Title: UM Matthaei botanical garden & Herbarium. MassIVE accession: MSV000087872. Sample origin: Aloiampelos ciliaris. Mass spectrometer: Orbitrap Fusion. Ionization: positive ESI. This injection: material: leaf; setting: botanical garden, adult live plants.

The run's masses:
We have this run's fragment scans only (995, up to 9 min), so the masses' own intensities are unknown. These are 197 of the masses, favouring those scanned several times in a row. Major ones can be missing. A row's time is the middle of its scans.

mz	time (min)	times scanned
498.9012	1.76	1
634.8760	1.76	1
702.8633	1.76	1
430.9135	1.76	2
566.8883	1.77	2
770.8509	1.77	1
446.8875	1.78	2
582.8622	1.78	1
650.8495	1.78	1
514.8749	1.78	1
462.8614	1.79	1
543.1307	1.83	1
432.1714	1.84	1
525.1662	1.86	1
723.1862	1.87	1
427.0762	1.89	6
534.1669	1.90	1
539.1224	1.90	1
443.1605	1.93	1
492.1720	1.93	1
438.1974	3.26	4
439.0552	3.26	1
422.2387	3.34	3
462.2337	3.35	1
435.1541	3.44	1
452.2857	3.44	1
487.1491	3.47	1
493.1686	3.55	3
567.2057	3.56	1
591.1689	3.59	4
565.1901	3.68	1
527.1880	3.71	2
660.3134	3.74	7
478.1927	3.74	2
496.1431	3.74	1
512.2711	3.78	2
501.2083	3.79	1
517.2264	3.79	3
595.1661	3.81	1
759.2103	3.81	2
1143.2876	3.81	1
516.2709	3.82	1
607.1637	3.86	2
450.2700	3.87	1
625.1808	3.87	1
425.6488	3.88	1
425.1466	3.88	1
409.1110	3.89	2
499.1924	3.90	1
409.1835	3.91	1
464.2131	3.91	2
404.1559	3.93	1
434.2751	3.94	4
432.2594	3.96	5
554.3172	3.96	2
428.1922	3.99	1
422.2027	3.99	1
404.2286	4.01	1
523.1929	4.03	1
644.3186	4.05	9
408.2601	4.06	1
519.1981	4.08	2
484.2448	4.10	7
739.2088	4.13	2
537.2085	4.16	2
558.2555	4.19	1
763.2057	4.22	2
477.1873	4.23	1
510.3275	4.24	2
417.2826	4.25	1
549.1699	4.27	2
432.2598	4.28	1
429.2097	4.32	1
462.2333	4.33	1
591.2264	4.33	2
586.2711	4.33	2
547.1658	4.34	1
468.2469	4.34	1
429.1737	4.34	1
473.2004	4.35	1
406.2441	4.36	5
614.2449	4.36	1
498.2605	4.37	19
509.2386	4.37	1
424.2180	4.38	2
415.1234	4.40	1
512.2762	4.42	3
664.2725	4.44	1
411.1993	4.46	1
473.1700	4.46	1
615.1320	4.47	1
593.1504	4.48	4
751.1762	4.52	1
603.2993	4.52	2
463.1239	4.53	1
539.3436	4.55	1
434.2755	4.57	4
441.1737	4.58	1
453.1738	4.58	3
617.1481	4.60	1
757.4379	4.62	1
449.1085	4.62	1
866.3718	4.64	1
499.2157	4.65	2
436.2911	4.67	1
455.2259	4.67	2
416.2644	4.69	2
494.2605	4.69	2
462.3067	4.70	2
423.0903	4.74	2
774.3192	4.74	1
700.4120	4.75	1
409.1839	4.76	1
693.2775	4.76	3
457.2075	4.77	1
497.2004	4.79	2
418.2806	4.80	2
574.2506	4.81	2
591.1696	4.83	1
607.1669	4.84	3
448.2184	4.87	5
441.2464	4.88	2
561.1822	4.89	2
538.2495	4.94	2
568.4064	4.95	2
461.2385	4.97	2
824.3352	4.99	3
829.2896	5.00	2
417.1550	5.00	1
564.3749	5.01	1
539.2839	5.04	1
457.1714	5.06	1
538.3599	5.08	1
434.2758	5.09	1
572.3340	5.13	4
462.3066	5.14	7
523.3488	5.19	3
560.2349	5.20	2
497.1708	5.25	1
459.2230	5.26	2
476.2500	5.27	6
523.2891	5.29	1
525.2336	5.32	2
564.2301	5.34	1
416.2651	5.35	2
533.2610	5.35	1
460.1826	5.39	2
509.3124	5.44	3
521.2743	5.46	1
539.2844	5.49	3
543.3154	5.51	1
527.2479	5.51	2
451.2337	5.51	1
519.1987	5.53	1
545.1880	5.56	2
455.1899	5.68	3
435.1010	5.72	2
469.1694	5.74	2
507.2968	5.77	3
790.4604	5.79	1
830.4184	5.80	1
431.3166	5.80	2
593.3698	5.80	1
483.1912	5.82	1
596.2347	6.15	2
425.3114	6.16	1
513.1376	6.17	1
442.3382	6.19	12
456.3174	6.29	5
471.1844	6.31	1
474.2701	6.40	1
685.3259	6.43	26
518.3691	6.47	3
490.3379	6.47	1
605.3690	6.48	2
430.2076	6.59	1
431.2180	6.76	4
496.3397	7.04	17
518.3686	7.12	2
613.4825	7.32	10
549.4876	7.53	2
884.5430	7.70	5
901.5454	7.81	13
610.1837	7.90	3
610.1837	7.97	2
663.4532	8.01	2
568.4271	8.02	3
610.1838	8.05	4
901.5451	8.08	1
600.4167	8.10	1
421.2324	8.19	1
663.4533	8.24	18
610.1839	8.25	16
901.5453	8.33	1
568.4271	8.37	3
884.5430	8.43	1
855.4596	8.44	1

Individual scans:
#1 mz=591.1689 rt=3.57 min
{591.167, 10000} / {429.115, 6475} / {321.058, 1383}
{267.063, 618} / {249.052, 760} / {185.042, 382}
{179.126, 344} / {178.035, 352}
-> [M+Na]+ of C26H32O14; a weak lead is O=C(OCc1ccccc1)c1c(OC2OC(CO)C(O)C(O)C2O)cccc1OC1OC(CO)C(O)C(O)C1O or something close to it.
Possible structures for C26H32O14 [M+Na]+ (probability):
O=C(OCc1ccccc1)c1c(OC2OC(CO)C(O)C(O)C2O)cccc1OC1OC(CO)C(O)C(O)C1O, p=0.12
O=C(OCc1ccccc1)c1cccc(OC2OC(CO)C(O)C(O)C2O)c1OC1OC(CO)C(O)C(O)C1O, p=0.11
not listed, p=0.77
Peak assignments:
185.042: C6H10NaO5+
249.052: C14H10NaO3+
267.063: C14H12NaO4+
321.058: C13H14NaO8+
429.115: C20H22NaO9+
591.167: C26H32NaO14+ (precursor)

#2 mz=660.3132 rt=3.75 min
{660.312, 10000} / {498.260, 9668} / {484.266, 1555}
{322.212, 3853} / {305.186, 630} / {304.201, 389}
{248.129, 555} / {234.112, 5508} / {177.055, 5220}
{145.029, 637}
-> Ion C33H46N3O11+, likely [M+H]+ of C33H45N3O11; structure open. Likely class: Organooxygen compounds.
Possible structures for C33H45N3O11 [M+H]+ (probability):
COc1cc(C=CC(=O)NCCCNCCCCNC(=O)C=Cc2ccc(OC3OC(CO)C(O)C(O)C3O)c(OC)c2)ccc1O (in silico), p=0.09
COc1cc(C=CC(=O)NCCCCNCCCNC(=O)C=Cc2ccc(OC3OC(CO)C(O)C(O)C3O)c(OC)c2)ccc1O (in silico), p=0.07
not listed, p=0.84
Peak assignments:
145.029: C9H5O2+
177.055: C10H9O3+
234.112: C13H16NO3+
248.129: C14H18NO3+
305.186: C17H25N2O3+
322.212: C17H28N3O3+
484.266: C23H38N3O8+
498.260: C27H36N3O6+
660.312: C33H46N3O11+ (precursor)

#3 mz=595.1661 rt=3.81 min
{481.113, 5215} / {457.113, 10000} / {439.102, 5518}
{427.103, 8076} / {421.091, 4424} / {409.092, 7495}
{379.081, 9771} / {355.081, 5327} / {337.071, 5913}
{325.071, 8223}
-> Vicenin 2, C27H30O15, [M+H]+, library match (level 2). SMILES O=c1cc(-c2ccc(O)cc2)oc2c(C3OC(CO)C(O)C(O)C3O)c(O)c(C3OC(CO)C(O)C(O)C3O)c(O)c12 Ambiguous: 5,7-dihydroxy-3-(4-hydroxyphenyl)-6,8-bis[3,4,5-trihydroxy-6-(hydroxymethyl)oxan-2-yl]chromen-4-one (O=c1c(-c2ccc(O)cc2)coc2c(C3OC(CO)C(O)C(O)C3O)c(O)c(C3OC(CO)C(O)C(O)C3O)c(O)c12) fits too.
Peak assignments:
325.071: C18H13O6+
337.071: C19H13O6+
355.081: C19H15O7+
427.103: C22H19O9+
457.113: C23H21O10+
481.113: C25H21O10+

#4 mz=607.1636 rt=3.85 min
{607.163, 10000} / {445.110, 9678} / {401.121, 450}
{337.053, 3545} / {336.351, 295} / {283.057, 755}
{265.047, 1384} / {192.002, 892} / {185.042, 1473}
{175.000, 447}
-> [M+Na]+ of C26H32O15; a weak lead is O=C(OCc1ccccc1)c1ccc(OC2OC(CO)C(O)C(O)C2O)c(OC2OC(CO)C(O)C(O)C2O)c1O or something close to it.
Peak assignments:
175.000: C7H4NaO4+
185.042: C6H10NaO5+
265.047: C14H10NaO4+
283.057: C14H12NaO5+
337.053: C13H14NaO9+
401.121: C19H22NaO8+
445.110: C20H22NaO10+
607.163: C26H32NaO15+ (precursor)

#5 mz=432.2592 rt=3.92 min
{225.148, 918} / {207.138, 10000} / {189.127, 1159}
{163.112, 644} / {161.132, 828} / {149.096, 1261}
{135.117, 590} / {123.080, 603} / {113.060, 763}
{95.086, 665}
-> Ion C21H38NO8+, likely [M+NH4]+ of C21H34O8; structure open.
Peak assignments:
95.086: C7H11+
113.060: C6H9O2+
123.080: C8H11O+
135.117: C10H15+
149.096: C10H13O+
161.132: C12H17+
163.112: C11H15O+
189.127: C13H17O+
207.138: C13H19O2+
225.148: C13H21O3+

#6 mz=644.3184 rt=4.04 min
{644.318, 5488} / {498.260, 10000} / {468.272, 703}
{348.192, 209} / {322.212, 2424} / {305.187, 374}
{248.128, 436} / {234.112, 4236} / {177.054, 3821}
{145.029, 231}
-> Ion C33H46N3O10+, likely [M+H]+ of C33H45N3O10; structure open.
Possible structures for C33H45N3O10 [M+H]+ (probability):
COc1cc(C=CC(=O)NCCCCNCCCNC(=O)C=Cc2ccc(OC3OC(C)C(O)C(O)C3O)c(OC)c2)ccc1O (in silico), p=0.07
COc1cc(C=CC(=O)NCCCNCCCCNC(=O)C=Cc2ccc(OC3OC(C)C(O)C(O)C3O)c(OC)c2)ccc1O (in silico), p=0.06
not listed, p=0.87
Peak assignments:
177.054: C10H9O3+
234.112: C13H16NO3+
248.128: C14H18NO3+
322.212: C17H28N3O3+
468.272: C23H38N3O7+
498.260: C27H36N3O6+
644.318: C33H46N3O10+ (precursor)

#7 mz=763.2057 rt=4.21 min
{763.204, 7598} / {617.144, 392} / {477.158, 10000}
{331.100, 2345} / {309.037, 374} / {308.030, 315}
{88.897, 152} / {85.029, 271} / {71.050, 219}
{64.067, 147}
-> Tentative: Clitorin (C33H40O19, [M+Na]+), CC1OC(OCC2OC(Oc3c(-c4ccc(O)cc4)oc4cc(O)cc(O)c4c3=O)C(OC3OC(C)C(O)C(O)C3O)C(O)C2O)C(O)C(O)C1O, or a close isomer. Compound class: Phenylpropanoids and polyketides > Flavonoids.
Peak assignments:
71.050: C4H7O+
85.029: C4H5O2+
331.100: C12H20NaO9+
477.158: C18H30NaO13+
763.204: C33H40NaO19+ (precursor)

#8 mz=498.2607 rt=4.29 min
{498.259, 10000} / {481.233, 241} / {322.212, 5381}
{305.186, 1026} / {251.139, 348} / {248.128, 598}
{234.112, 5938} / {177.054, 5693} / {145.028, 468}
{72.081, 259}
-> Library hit: Di-feruloyl-spermidine; C27H35N3O6; [M+H]+; COc1cc(C=CC(=O)NCCCCNCCCNC(=O)C=Cc2ccc(O)c(OC)c2)ccc1O.
Peak assignments:
145.028: C9H5O2+
177.054: C10H9O3+ feruloyl acylium
234.112: C13H16NO3+
305.186: C17H25N2O3+
322.212: C17H28N3O3+
498.259: C27H36N3O6+ (precursor)

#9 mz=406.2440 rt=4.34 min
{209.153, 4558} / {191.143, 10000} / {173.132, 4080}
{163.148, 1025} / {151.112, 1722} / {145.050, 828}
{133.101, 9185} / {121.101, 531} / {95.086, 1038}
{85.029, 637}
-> Ion C19H36NO8+, likely [M+NH4]+ of C19H32O8; structure open. Likely class: Prenol lipids.
Possible structures for C19H32O8 [M+NH4]+ (probability):
CC(=O)CCC1=C(C)C(OC2OC(CO)C(O)C(O)C2O)C(O)CC1(C)C, p=0.06
Icariside B8, CC(=O)CCC1=C(C)C(O)C(OC2OC(CO)C(O)C(O)C2O)CC1(C)C, p=0.06
CC(=O)CCC1C(C)=CC(OC2OC(CO)C(O)C(O)C2O)C(O)C1(C)C, p=0.03
not listed, p=0.85
Peak assignments:
85.029: C4H5O2+
95.086: C7H11+
121.101: C9H13+
133.101: C10H13+
145.050: C6H9O4+
151.112: C10H15O+
163.148: C12H19+
173.132: C13H17+
191.143: C13H19O+
209.153: C13H21O2+

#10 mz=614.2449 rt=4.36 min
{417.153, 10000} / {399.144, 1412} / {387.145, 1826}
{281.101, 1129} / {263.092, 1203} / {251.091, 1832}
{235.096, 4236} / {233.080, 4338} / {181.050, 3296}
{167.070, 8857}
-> [M+NH4]+ of C28H36O14; a weak lead is COc1cc(C(=O)C2COC(c3cc(OC)c(OC4OC(CO)C(O)C(O)C4O)c(OC)c3)C2CO)cc(OC)c1O or something close to it. Likely class: Lignan glycosides.
Peak assignments:
167.070: C9H11O3+
181.050: C9H9O4+
233.080: C13H13O4+
235.096: C13H15O4+
251.091: C13H15O5+
263.092: C14H15O5+
281.101: C14H17O6+
387.145: C21H23O7+
417.153: C22H25O8+

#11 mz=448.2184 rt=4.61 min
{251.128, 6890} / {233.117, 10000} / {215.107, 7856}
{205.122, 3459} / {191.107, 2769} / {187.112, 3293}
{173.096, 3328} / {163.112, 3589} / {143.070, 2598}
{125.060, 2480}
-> Ion C20H34NO10+, likely [M+NH4]+ of C20H30O10; structure open.
Possible structures for C20H30O10 [M+NH4]+ (probability):
CC(C=CC(=O)O)=CC=CCC(OC1OC(CO)C(O)C(O)C1O)C(C)CC(=O)O, p=0.41
not listed, p=0.59
Peak assignments:
125.060: C7H9O2+
143.070: C7H11O3+
163.112: C11H15O+
173.096: C12H13O+
187.112: C13H15O+
191.107: C12H15O2+
205.122: C13H17O2+
215.107: C14H15O2+
233.117: C14H17O3+
251.128: C14H19O4+

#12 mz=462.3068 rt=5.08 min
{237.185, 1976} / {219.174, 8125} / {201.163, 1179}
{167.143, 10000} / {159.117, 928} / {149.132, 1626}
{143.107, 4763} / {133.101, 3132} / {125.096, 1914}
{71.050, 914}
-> Ion C23H44NO8+, likely [M+NH4]+ of C23H40O8; structure open.
Peak assignments:
71.050: C4H7O+
125.096: C8H13O+
133.101: C10H13+
143.107: C8H15O2+
149.132: C11H17+
159.117: C12H15+
167.143: C11H19O+
201.163: C15H21+
219.174: C15H23O+
237.185: C15H25O2+

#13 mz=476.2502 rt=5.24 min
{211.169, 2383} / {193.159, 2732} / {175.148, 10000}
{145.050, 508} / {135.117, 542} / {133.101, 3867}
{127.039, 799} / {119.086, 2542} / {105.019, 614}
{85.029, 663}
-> Ion C22H38NO10+, likely [M+NH4]+ of C22H34O10; structure open.
Possible structures for C22H34O10 [M+NH4]+ (probability):
CC1=CC(=O)CC(C)(C)C1CCC(C)OC1OC(COC(=O)CC(=O)O)C(O)C(O)C1O, p=0.38
CC(=O)CCC1=C(C)CC(OC2OC(COC(=O)CC(=O)O)C(O)C(O)C2O)CC1(C)C (in silico), p=0.04
not listed, p=0.58
Peak assignments:
85.029: C4H5O2+
105.019: C3H5O4+
119.086: C9H11+
127.039: C6H7O3+
133.101: C10H13+
135.117: C10H15+
145.050: C6H9O4+
175.148: C13H19+
193.159: C13H21O+
211.169: C13H23O2+

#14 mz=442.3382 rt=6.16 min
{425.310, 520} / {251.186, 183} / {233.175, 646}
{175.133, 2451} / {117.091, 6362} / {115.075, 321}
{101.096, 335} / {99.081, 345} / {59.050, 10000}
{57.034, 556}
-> Likely PPG (7), CC(O)COC(C)COC(C)COC(C)COC(C)COC(C)COC(C)CO (C21H44O8, [M+NH4]+).
Possible structures for C21H44O8 [M+NH4]+ (probability):
PPG (7), CC(O)COC(C)COC(C)COC(C)COC(C)COC(C)COC(C)CO, p=0.86
CC(O)COCC(C)OCC(C)OCC(C)OCC(C)OCC(C)OCC(C)O, p=0.03
not listed, p=0.11
Peak assignments:
57.034: C3H5O+
59.050: C3H7O+
117.091: C6H13O2+
175.133: C9H19O3+
233.175: C12H25O4+
425.310: C21H45O8+

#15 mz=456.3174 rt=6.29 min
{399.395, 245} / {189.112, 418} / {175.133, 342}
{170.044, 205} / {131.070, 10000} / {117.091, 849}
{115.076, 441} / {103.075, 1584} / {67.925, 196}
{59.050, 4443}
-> Ion C21H46NO9+, likely [M+NH4]+ of C21H42O9; structure open.
Possible structures for C21H42O9 [M+NH4]+ (probability):
CC(O)COC(C)COC(C)COC(C)COC(C)COC(C)COC(C)C(=O)O (in silico), p=0.15
CC(O)COC(C)COC(C)COC(C)COC(C)COC(C)COCCC(=O)O, p=0.05
not listed, p=0.80
Peak assignments:
59.050: C3H7O+
103.075: C5H11O2+
115.076: C6H11O2+
117.091: C6H13O2+
131.070: C6H11O3+
189.112: C9H17O4+

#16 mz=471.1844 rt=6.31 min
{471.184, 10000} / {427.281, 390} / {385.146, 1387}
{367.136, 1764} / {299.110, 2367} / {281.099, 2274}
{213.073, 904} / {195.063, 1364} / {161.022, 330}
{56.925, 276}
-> Likely CC(O)CC(=O)OC(C)CC(=O)OC(C)CC(=O)OC(C)CC(=O)OC(C)CC(=O)O (C20H32O11, [M+Na]+). Likely class: Carboxylic acids and derivatives.
Possible structures for C20H32O11 [M+Na]+ (probability):
CC(O)CC(=O)OC(C)CC(=O)OC(C)CC(=O)OC(C)CC(=O)OC(C)CC(=O)O, p=0.78
not listed, p=0.22
Peak assignments:
195.063: C8H12NaO4+
213.073: C8H14NaO5+
281.099: C12H18NaO6+
299.110: C12H20NaO7+
367.136: C16H24NaO8+
385.146: C16H26NaO9+
471.184: C20H32NaO11+ (precursor)

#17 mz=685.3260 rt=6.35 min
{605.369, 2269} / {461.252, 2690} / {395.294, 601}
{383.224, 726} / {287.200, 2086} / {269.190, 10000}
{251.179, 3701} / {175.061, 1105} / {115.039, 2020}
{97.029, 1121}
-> Ion C34H53O12S+, likely [M+H]+ of C34H52O12S; structure open. Likely class: Steroids and steroid derivatives.
Peak assignments:
97.029: C5H5O2+
115.039: C5H7O3+
175.061: C7H11O5+
251.179: C19H23+
269.190: C19H25O+
287.200: C19H27O2+
383.224: C21H35O4S+
395.294: C27H39O2+
461.252: C26H37O7+
605.369: C34H53O9+

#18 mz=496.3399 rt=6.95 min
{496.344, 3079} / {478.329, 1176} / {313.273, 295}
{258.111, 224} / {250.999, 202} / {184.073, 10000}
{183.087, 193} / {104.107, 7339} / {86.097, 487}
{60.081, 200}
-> Level 3: LPC 16:0 | C24H50NO7P | [M+H]+.
Peak assignments:
86.097: C5H12N+
104.107: C5H14NO+
184.073: C5H15NO4P+
478.329: C24H49NO6P+
496.344: C24H51NO7P+ (precursor)

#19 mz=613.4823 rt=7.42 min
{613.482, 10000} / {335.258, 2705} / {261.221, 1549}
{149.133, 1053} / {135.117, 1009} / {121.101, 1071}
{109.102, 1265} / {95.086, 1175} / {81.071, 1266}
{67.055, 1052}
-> Ion C39H65O5+, likely [M+H]+ of C39H64O5; structure open. Likely class: Glycerolipids.
Peak assignments:
67.055: C5H7+
81.071: C6H9+
95.086: C7H11+
109.102: C8H13+
121.101: C9H13+
135.117: C10H15+
149.133: C11H17+
261.221: C18H29O+
335.258: C21H35O3+
613.482: C39H65O5+ (precursor)

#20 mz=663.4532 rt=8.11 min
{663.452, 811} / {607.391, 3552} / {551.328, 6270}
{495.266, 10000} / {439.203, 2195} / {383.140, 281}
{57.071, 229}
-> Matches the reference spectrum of Tris(2,4-di-tert-butylphenyl)phosphate. Formula C42H63O4P, ion [M+H]+, structure c1c(C(C)(C)C)ccc(OP(=O)(Oc2ccc(C(C)(C)C)cc2C(C)(C)C)Oc2ccc(C(C)(C)C)cc2C(C)(C)C)c1C(C)(C)C.
Peak assignments:
383.140: C22H24O4P+
439.203: C26H32O4P+
495.266: C30H40O4P+
551.328: C34H48O4P+
607.391: C38H56O4P+
663.452: C42H64O4P+ (precursor)

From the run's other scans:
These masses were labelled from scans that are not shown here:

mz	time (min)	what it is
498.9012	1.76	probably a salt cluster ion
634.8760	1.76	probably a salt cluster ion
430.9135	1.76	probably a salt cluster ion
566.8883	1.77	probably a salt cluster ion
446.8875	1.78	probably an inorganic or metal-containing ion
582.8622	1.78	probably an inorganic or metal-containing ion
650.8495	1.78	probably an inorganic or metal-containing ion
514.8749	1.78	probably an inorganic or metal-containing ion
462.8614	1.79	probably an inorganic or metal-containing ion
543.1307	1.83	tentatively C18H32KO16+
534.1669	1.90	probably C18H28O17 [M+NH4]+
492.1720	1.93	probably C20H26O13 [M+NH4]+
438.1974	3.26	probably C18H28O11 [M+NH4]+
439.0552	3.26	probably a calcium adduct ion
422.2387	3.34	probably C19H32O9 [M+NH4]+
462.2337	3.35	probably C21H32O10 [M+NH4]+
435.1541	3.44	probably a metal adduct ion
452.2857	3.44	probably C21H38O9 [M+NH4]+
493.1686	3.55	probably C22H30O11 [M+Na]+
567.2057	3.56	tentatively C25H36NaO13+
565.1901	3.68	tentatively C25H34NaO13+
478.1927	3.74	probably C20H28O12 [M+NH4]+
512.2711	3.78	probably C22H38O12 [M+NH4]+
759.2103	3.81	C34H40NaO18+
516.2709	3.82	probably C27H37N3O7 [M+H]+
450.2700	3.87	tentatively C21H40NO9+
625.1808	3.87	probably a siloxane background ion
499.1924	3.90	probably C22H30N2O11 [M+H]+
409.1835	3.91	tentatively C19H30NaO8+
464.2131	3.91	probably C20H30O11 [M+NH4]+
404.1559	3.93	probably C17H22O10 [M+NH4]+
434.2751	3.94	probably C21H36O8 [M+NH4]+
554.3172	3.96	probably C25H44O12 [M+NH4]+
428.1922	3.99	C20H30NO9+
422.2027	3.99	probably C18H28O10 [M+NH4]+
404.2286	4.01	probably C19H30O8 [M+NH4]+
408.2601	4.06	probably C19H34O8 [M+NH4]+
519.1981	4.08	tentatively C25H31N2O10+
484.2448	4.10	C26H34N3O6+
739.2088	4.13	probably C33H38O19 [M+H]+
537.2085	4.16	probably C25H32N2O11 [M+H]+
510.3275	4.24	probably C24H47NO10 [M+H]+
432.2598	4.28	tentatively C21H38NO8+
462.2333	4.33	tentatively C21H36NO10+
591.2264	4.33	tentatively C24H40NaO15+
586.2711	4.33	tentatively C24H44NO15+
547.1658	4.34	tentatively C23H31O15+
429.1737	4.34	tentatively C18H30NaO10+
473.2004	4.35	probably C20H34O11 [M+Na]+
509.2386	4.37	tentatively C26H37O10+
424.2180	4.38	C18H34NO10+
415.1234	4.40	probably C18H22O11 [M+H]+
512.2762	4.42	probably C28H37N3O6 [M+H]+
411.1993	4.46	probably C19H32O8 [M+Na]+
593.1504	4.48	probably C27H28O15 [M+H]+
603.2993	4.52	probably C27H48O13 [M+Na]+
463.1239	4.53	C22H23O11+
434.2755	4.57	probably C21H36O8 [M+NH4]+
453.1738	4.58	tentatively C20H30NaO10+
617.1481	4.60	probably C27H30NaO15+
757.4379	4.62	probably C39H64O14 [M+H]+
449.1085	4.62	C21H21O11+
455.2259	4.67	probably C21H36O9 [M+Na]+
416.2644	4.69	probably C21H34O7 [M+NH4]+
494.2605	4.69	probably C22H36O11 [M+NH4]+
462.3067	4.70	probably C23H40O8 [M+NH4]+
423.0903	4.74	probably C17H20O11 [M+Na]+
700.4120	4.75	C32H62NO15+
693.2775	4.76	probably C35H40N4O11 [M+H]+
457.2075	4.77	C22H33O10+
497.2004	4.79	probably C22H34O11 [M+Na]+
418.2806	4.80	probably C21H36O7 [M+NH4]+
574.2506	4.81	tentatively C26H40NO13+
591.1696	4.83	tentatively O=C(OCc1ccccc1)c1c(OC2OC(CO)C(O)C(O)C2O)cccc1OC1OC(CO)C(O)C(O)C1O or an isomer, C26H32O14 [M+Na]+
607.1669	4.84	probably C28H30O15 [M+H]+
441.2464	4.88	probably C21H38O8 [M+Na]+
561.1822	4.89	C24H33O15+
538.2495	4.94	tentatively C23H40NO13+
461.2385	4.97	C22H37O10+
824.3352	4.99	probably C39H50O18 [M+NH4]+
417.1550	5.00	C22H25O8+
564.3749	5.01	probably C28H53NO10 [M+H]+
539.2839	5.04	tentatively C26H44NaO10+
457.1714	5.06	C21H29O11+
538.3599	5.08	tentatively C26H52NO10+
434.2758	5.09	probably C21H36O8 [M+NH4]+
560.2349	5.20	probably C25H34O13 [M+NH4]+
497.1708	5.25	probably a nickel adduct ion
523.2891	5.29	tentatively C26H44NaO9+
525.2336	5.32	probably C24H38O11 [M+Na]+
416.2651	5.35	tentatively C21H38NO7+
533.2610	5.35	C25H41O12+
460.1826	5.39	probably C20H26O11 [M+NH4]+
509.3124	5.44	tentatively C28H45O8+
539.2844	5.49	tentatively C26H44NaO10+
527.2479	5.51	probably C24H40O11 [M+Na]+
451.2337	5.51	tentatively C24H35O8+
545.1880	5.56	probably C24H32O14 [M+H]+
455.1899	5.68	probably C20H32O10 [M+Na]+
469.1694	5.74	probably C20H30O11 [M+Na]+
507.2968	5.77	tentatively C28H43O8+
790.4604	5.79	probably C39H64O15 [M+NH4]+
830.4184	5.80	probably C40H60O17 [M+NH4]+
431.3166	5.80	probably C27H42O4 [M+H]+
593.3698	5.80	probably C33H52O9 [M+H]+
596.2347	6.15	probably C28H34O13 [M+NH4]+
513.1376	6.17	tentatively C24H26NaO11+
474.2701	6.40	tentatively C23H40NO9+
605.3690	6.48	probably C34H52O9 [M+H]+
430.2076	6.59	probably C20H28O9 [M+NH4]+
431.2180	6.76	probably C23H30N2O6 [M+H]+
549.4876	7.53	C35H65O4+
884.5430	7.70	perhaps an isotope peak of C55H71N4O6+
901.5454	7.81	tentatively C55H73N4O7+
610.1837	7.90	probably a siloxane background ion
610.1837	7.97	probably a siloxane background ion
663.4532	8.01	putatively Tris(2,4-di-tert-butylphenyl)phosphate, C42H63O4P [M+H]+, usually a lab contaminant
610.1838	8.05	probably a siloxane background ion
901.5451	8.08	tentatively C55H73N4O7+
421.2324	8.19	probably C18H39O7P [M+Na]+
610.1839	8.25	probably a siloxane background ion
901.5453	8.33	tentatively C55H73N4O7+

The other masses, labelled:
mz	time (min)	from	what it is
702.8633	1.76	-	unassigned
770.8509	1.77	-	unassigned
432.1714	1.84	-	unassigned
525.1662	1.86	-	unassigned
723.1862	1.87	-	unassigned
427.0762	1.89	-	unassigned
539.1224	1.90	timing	probably [M+Na]+ of the molecule that gives 534.1669 (C18H28O17)
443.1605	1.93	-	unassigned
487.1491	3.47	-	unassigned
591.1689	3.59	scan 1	tentatively O=C(OCc1ccccc1)c1c(OC2OC(CO)C(O)C(O)C2O)cccc1OC1OC(CO)C(O)C(O)C1O or an isomer, C26H32O14 [M+Na]+
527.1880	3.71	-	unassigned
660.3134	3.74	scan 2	probably C33H45N3O11 [M+H]+
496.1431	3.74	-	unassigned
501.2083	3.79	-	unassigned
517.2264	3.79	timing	probably [M+Na]+ of the molecule that gives 512.2711 (C22H38O12)
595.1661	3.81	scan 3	putatively Vicenin 2 or an isomer, C27H30O15 [M+H]+
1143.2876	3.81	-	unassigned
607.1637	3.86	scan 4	tentatively O=C(OCc1ccccc1)c1ccc(OC2OC(CO)C(O)C(O)C2O)c(OC2OC(CO)C(O)C(O)C2O)c1O or an isomer, C26H32O15 [M+Na]+
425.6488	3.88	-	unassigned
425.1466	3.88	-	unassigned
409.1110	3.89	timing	probably [M+Na]+ of the molecule that gives 404.1559 (C17H22O10)
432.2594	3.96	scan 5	probably C21H34O8 [M+NH4]+
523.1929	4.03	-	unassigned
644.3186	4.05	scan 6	probably C33H45N3O10 [M+H]+
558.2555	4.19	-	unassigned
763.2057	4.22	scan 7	tentatively Clitorin or an isomer, C33H40O19 [M+Na]+
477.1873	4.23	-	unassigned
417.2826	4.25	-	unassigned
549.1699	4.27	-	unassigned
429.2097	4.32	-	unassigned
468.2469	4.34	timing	probably [M+NH4]+ of the molecule that gives 473.2004 (C20H34O11)
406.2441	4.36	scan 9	probably C19H32O8 [M+NH4]+
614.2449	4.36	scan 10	tentatively COc1cc(C(=O)C2COC(c3cc(OC)c(OC4OC(CO)C(O)C(O)C4O)c(OC)c3)C2CO)cc(OC)c1O or an isomer, C28H36O14 [M+NH4]+
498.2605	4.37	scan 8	putatively Di-feruloyl-spermidine, C27H35N3O6 [M+H]+
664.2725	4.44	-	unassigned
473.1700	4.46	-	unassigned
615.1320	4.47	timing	probably [M+Na]+ of the molecule that gives 593.1504 (C27H28O15)
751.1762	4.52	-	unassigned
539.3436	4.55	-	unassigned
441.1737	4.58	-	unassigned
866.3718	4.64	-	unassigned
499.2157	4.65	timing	probably [M+Na]+ of the molecule that gives 494.2605 (C22H36O11)
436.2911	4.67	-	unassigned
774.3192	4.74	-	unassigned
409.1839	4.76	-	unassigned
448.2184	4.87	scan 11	probably C20H30O10 [M+NH4]+
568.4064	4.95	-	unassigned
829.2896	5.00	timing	probably [M+Na]+ of the molecule that gives 824.3352 (C39H50O18)
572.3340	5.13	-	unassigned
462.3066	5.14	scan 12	probably C23H40O8 [M+NH4]+
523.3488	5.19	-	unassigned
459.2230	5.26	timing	probably [M+H]+ of the molecule that gives 476.2500 (C22H34O10)
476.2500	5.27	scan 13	probably C22H34O10 [M+NH4]+
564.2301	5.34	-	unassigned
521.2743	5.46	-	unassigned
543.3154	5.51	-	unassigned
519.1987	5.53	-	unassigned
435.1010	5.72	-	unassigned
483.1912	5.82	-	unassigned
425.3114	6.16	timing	probably [M+H]+ of the molecule that gives 442.3382 (likely PPG (7)), usually a lab contaminant
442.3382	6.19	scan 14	likely PPG (7), C21H44O8 [M+NH4]+, usually a lab contaminant
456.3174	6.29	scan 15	probably C21H42O9 [M+NH4]+
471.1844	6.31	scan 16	likely CC(O)CC(=O)OC(C)CC(=O)OC(C)CC(=O)OC(C)CC(=O)OC(C)CC(=O)O, C20H32O11 [M+Na]+
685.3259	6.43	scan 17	probably C34H52O12S [M+H]+
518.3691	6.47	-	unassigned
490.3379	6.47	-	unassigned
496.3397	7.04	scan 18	LPC 16:0, C24H50NO7P [M+H]+
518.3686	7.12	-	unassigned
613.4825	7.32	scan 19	probably C39H64O5 [M+H]+
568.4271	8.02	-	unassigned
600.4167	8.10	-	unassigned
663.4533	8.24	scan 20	putatively Tris(2,4-di-tert-butylphenyl)phosphate, C42H63O4P [M+H]+, usually a lab contaminant
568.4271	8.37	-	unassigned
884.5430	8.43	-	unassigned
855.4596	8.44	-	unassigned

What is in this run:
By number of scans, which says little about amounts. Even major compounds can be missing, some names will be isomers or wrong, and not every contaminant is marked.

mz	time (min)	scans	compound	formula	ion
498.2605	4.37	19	putatively Di-feruloyl-spermidine	C27H35N3O6	[M+H]+
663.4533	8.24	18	putatively Tris(2,4-di-tert-butylphenyl)phosphate, usually a lab contaminant	C42H63O4P	[M+H]+
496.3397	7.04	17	LPC 16:0	C24H50NO7P	[M+H]+
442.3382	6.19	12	likely PPG (7), usually a lab contaminant	C21H44O8	[M+NH4]+
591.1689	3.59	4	tentatively O=C(OCc1ccccc1)c1c(OC2OC(CO)C(O)C(O)C2O)cccc1OC1OC(CO)C(O)C(O)C1O or an isomer	C26H32O14	[M+Na]+
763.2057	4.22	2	tentatively Clitorin or an isomer	C33H40O19	[M+Na]+
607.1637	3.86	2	tentatively O=C(OCc1ccccc1)c1ccc(OC2OC(CO)C(O)C(O)C2O)c(OC2OC(CO)C(O)C(O)C2O)c1O or an isomer	C26H32O15	[M+Na]+
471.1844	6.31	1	likely CC(O)CC(=O)OC(C)CC(=O)OC(C)CC(=O)OC(C)CC(=O)OC(C)CC(=O)O	C20H32O11	[M+Na]+
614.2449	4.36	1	tentatively COc1cc(C(=O)C2COC(c3cc(OC)c(OC4OC(CO)C(O)C(O)C4O)c(OC)c3)C2CO)cc(OC)c1O or an isomer	C28H36O14	[M+NH4]+
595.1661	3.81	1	putatively Vicenin 2 or an isomer	C27H30O15	[M+H]+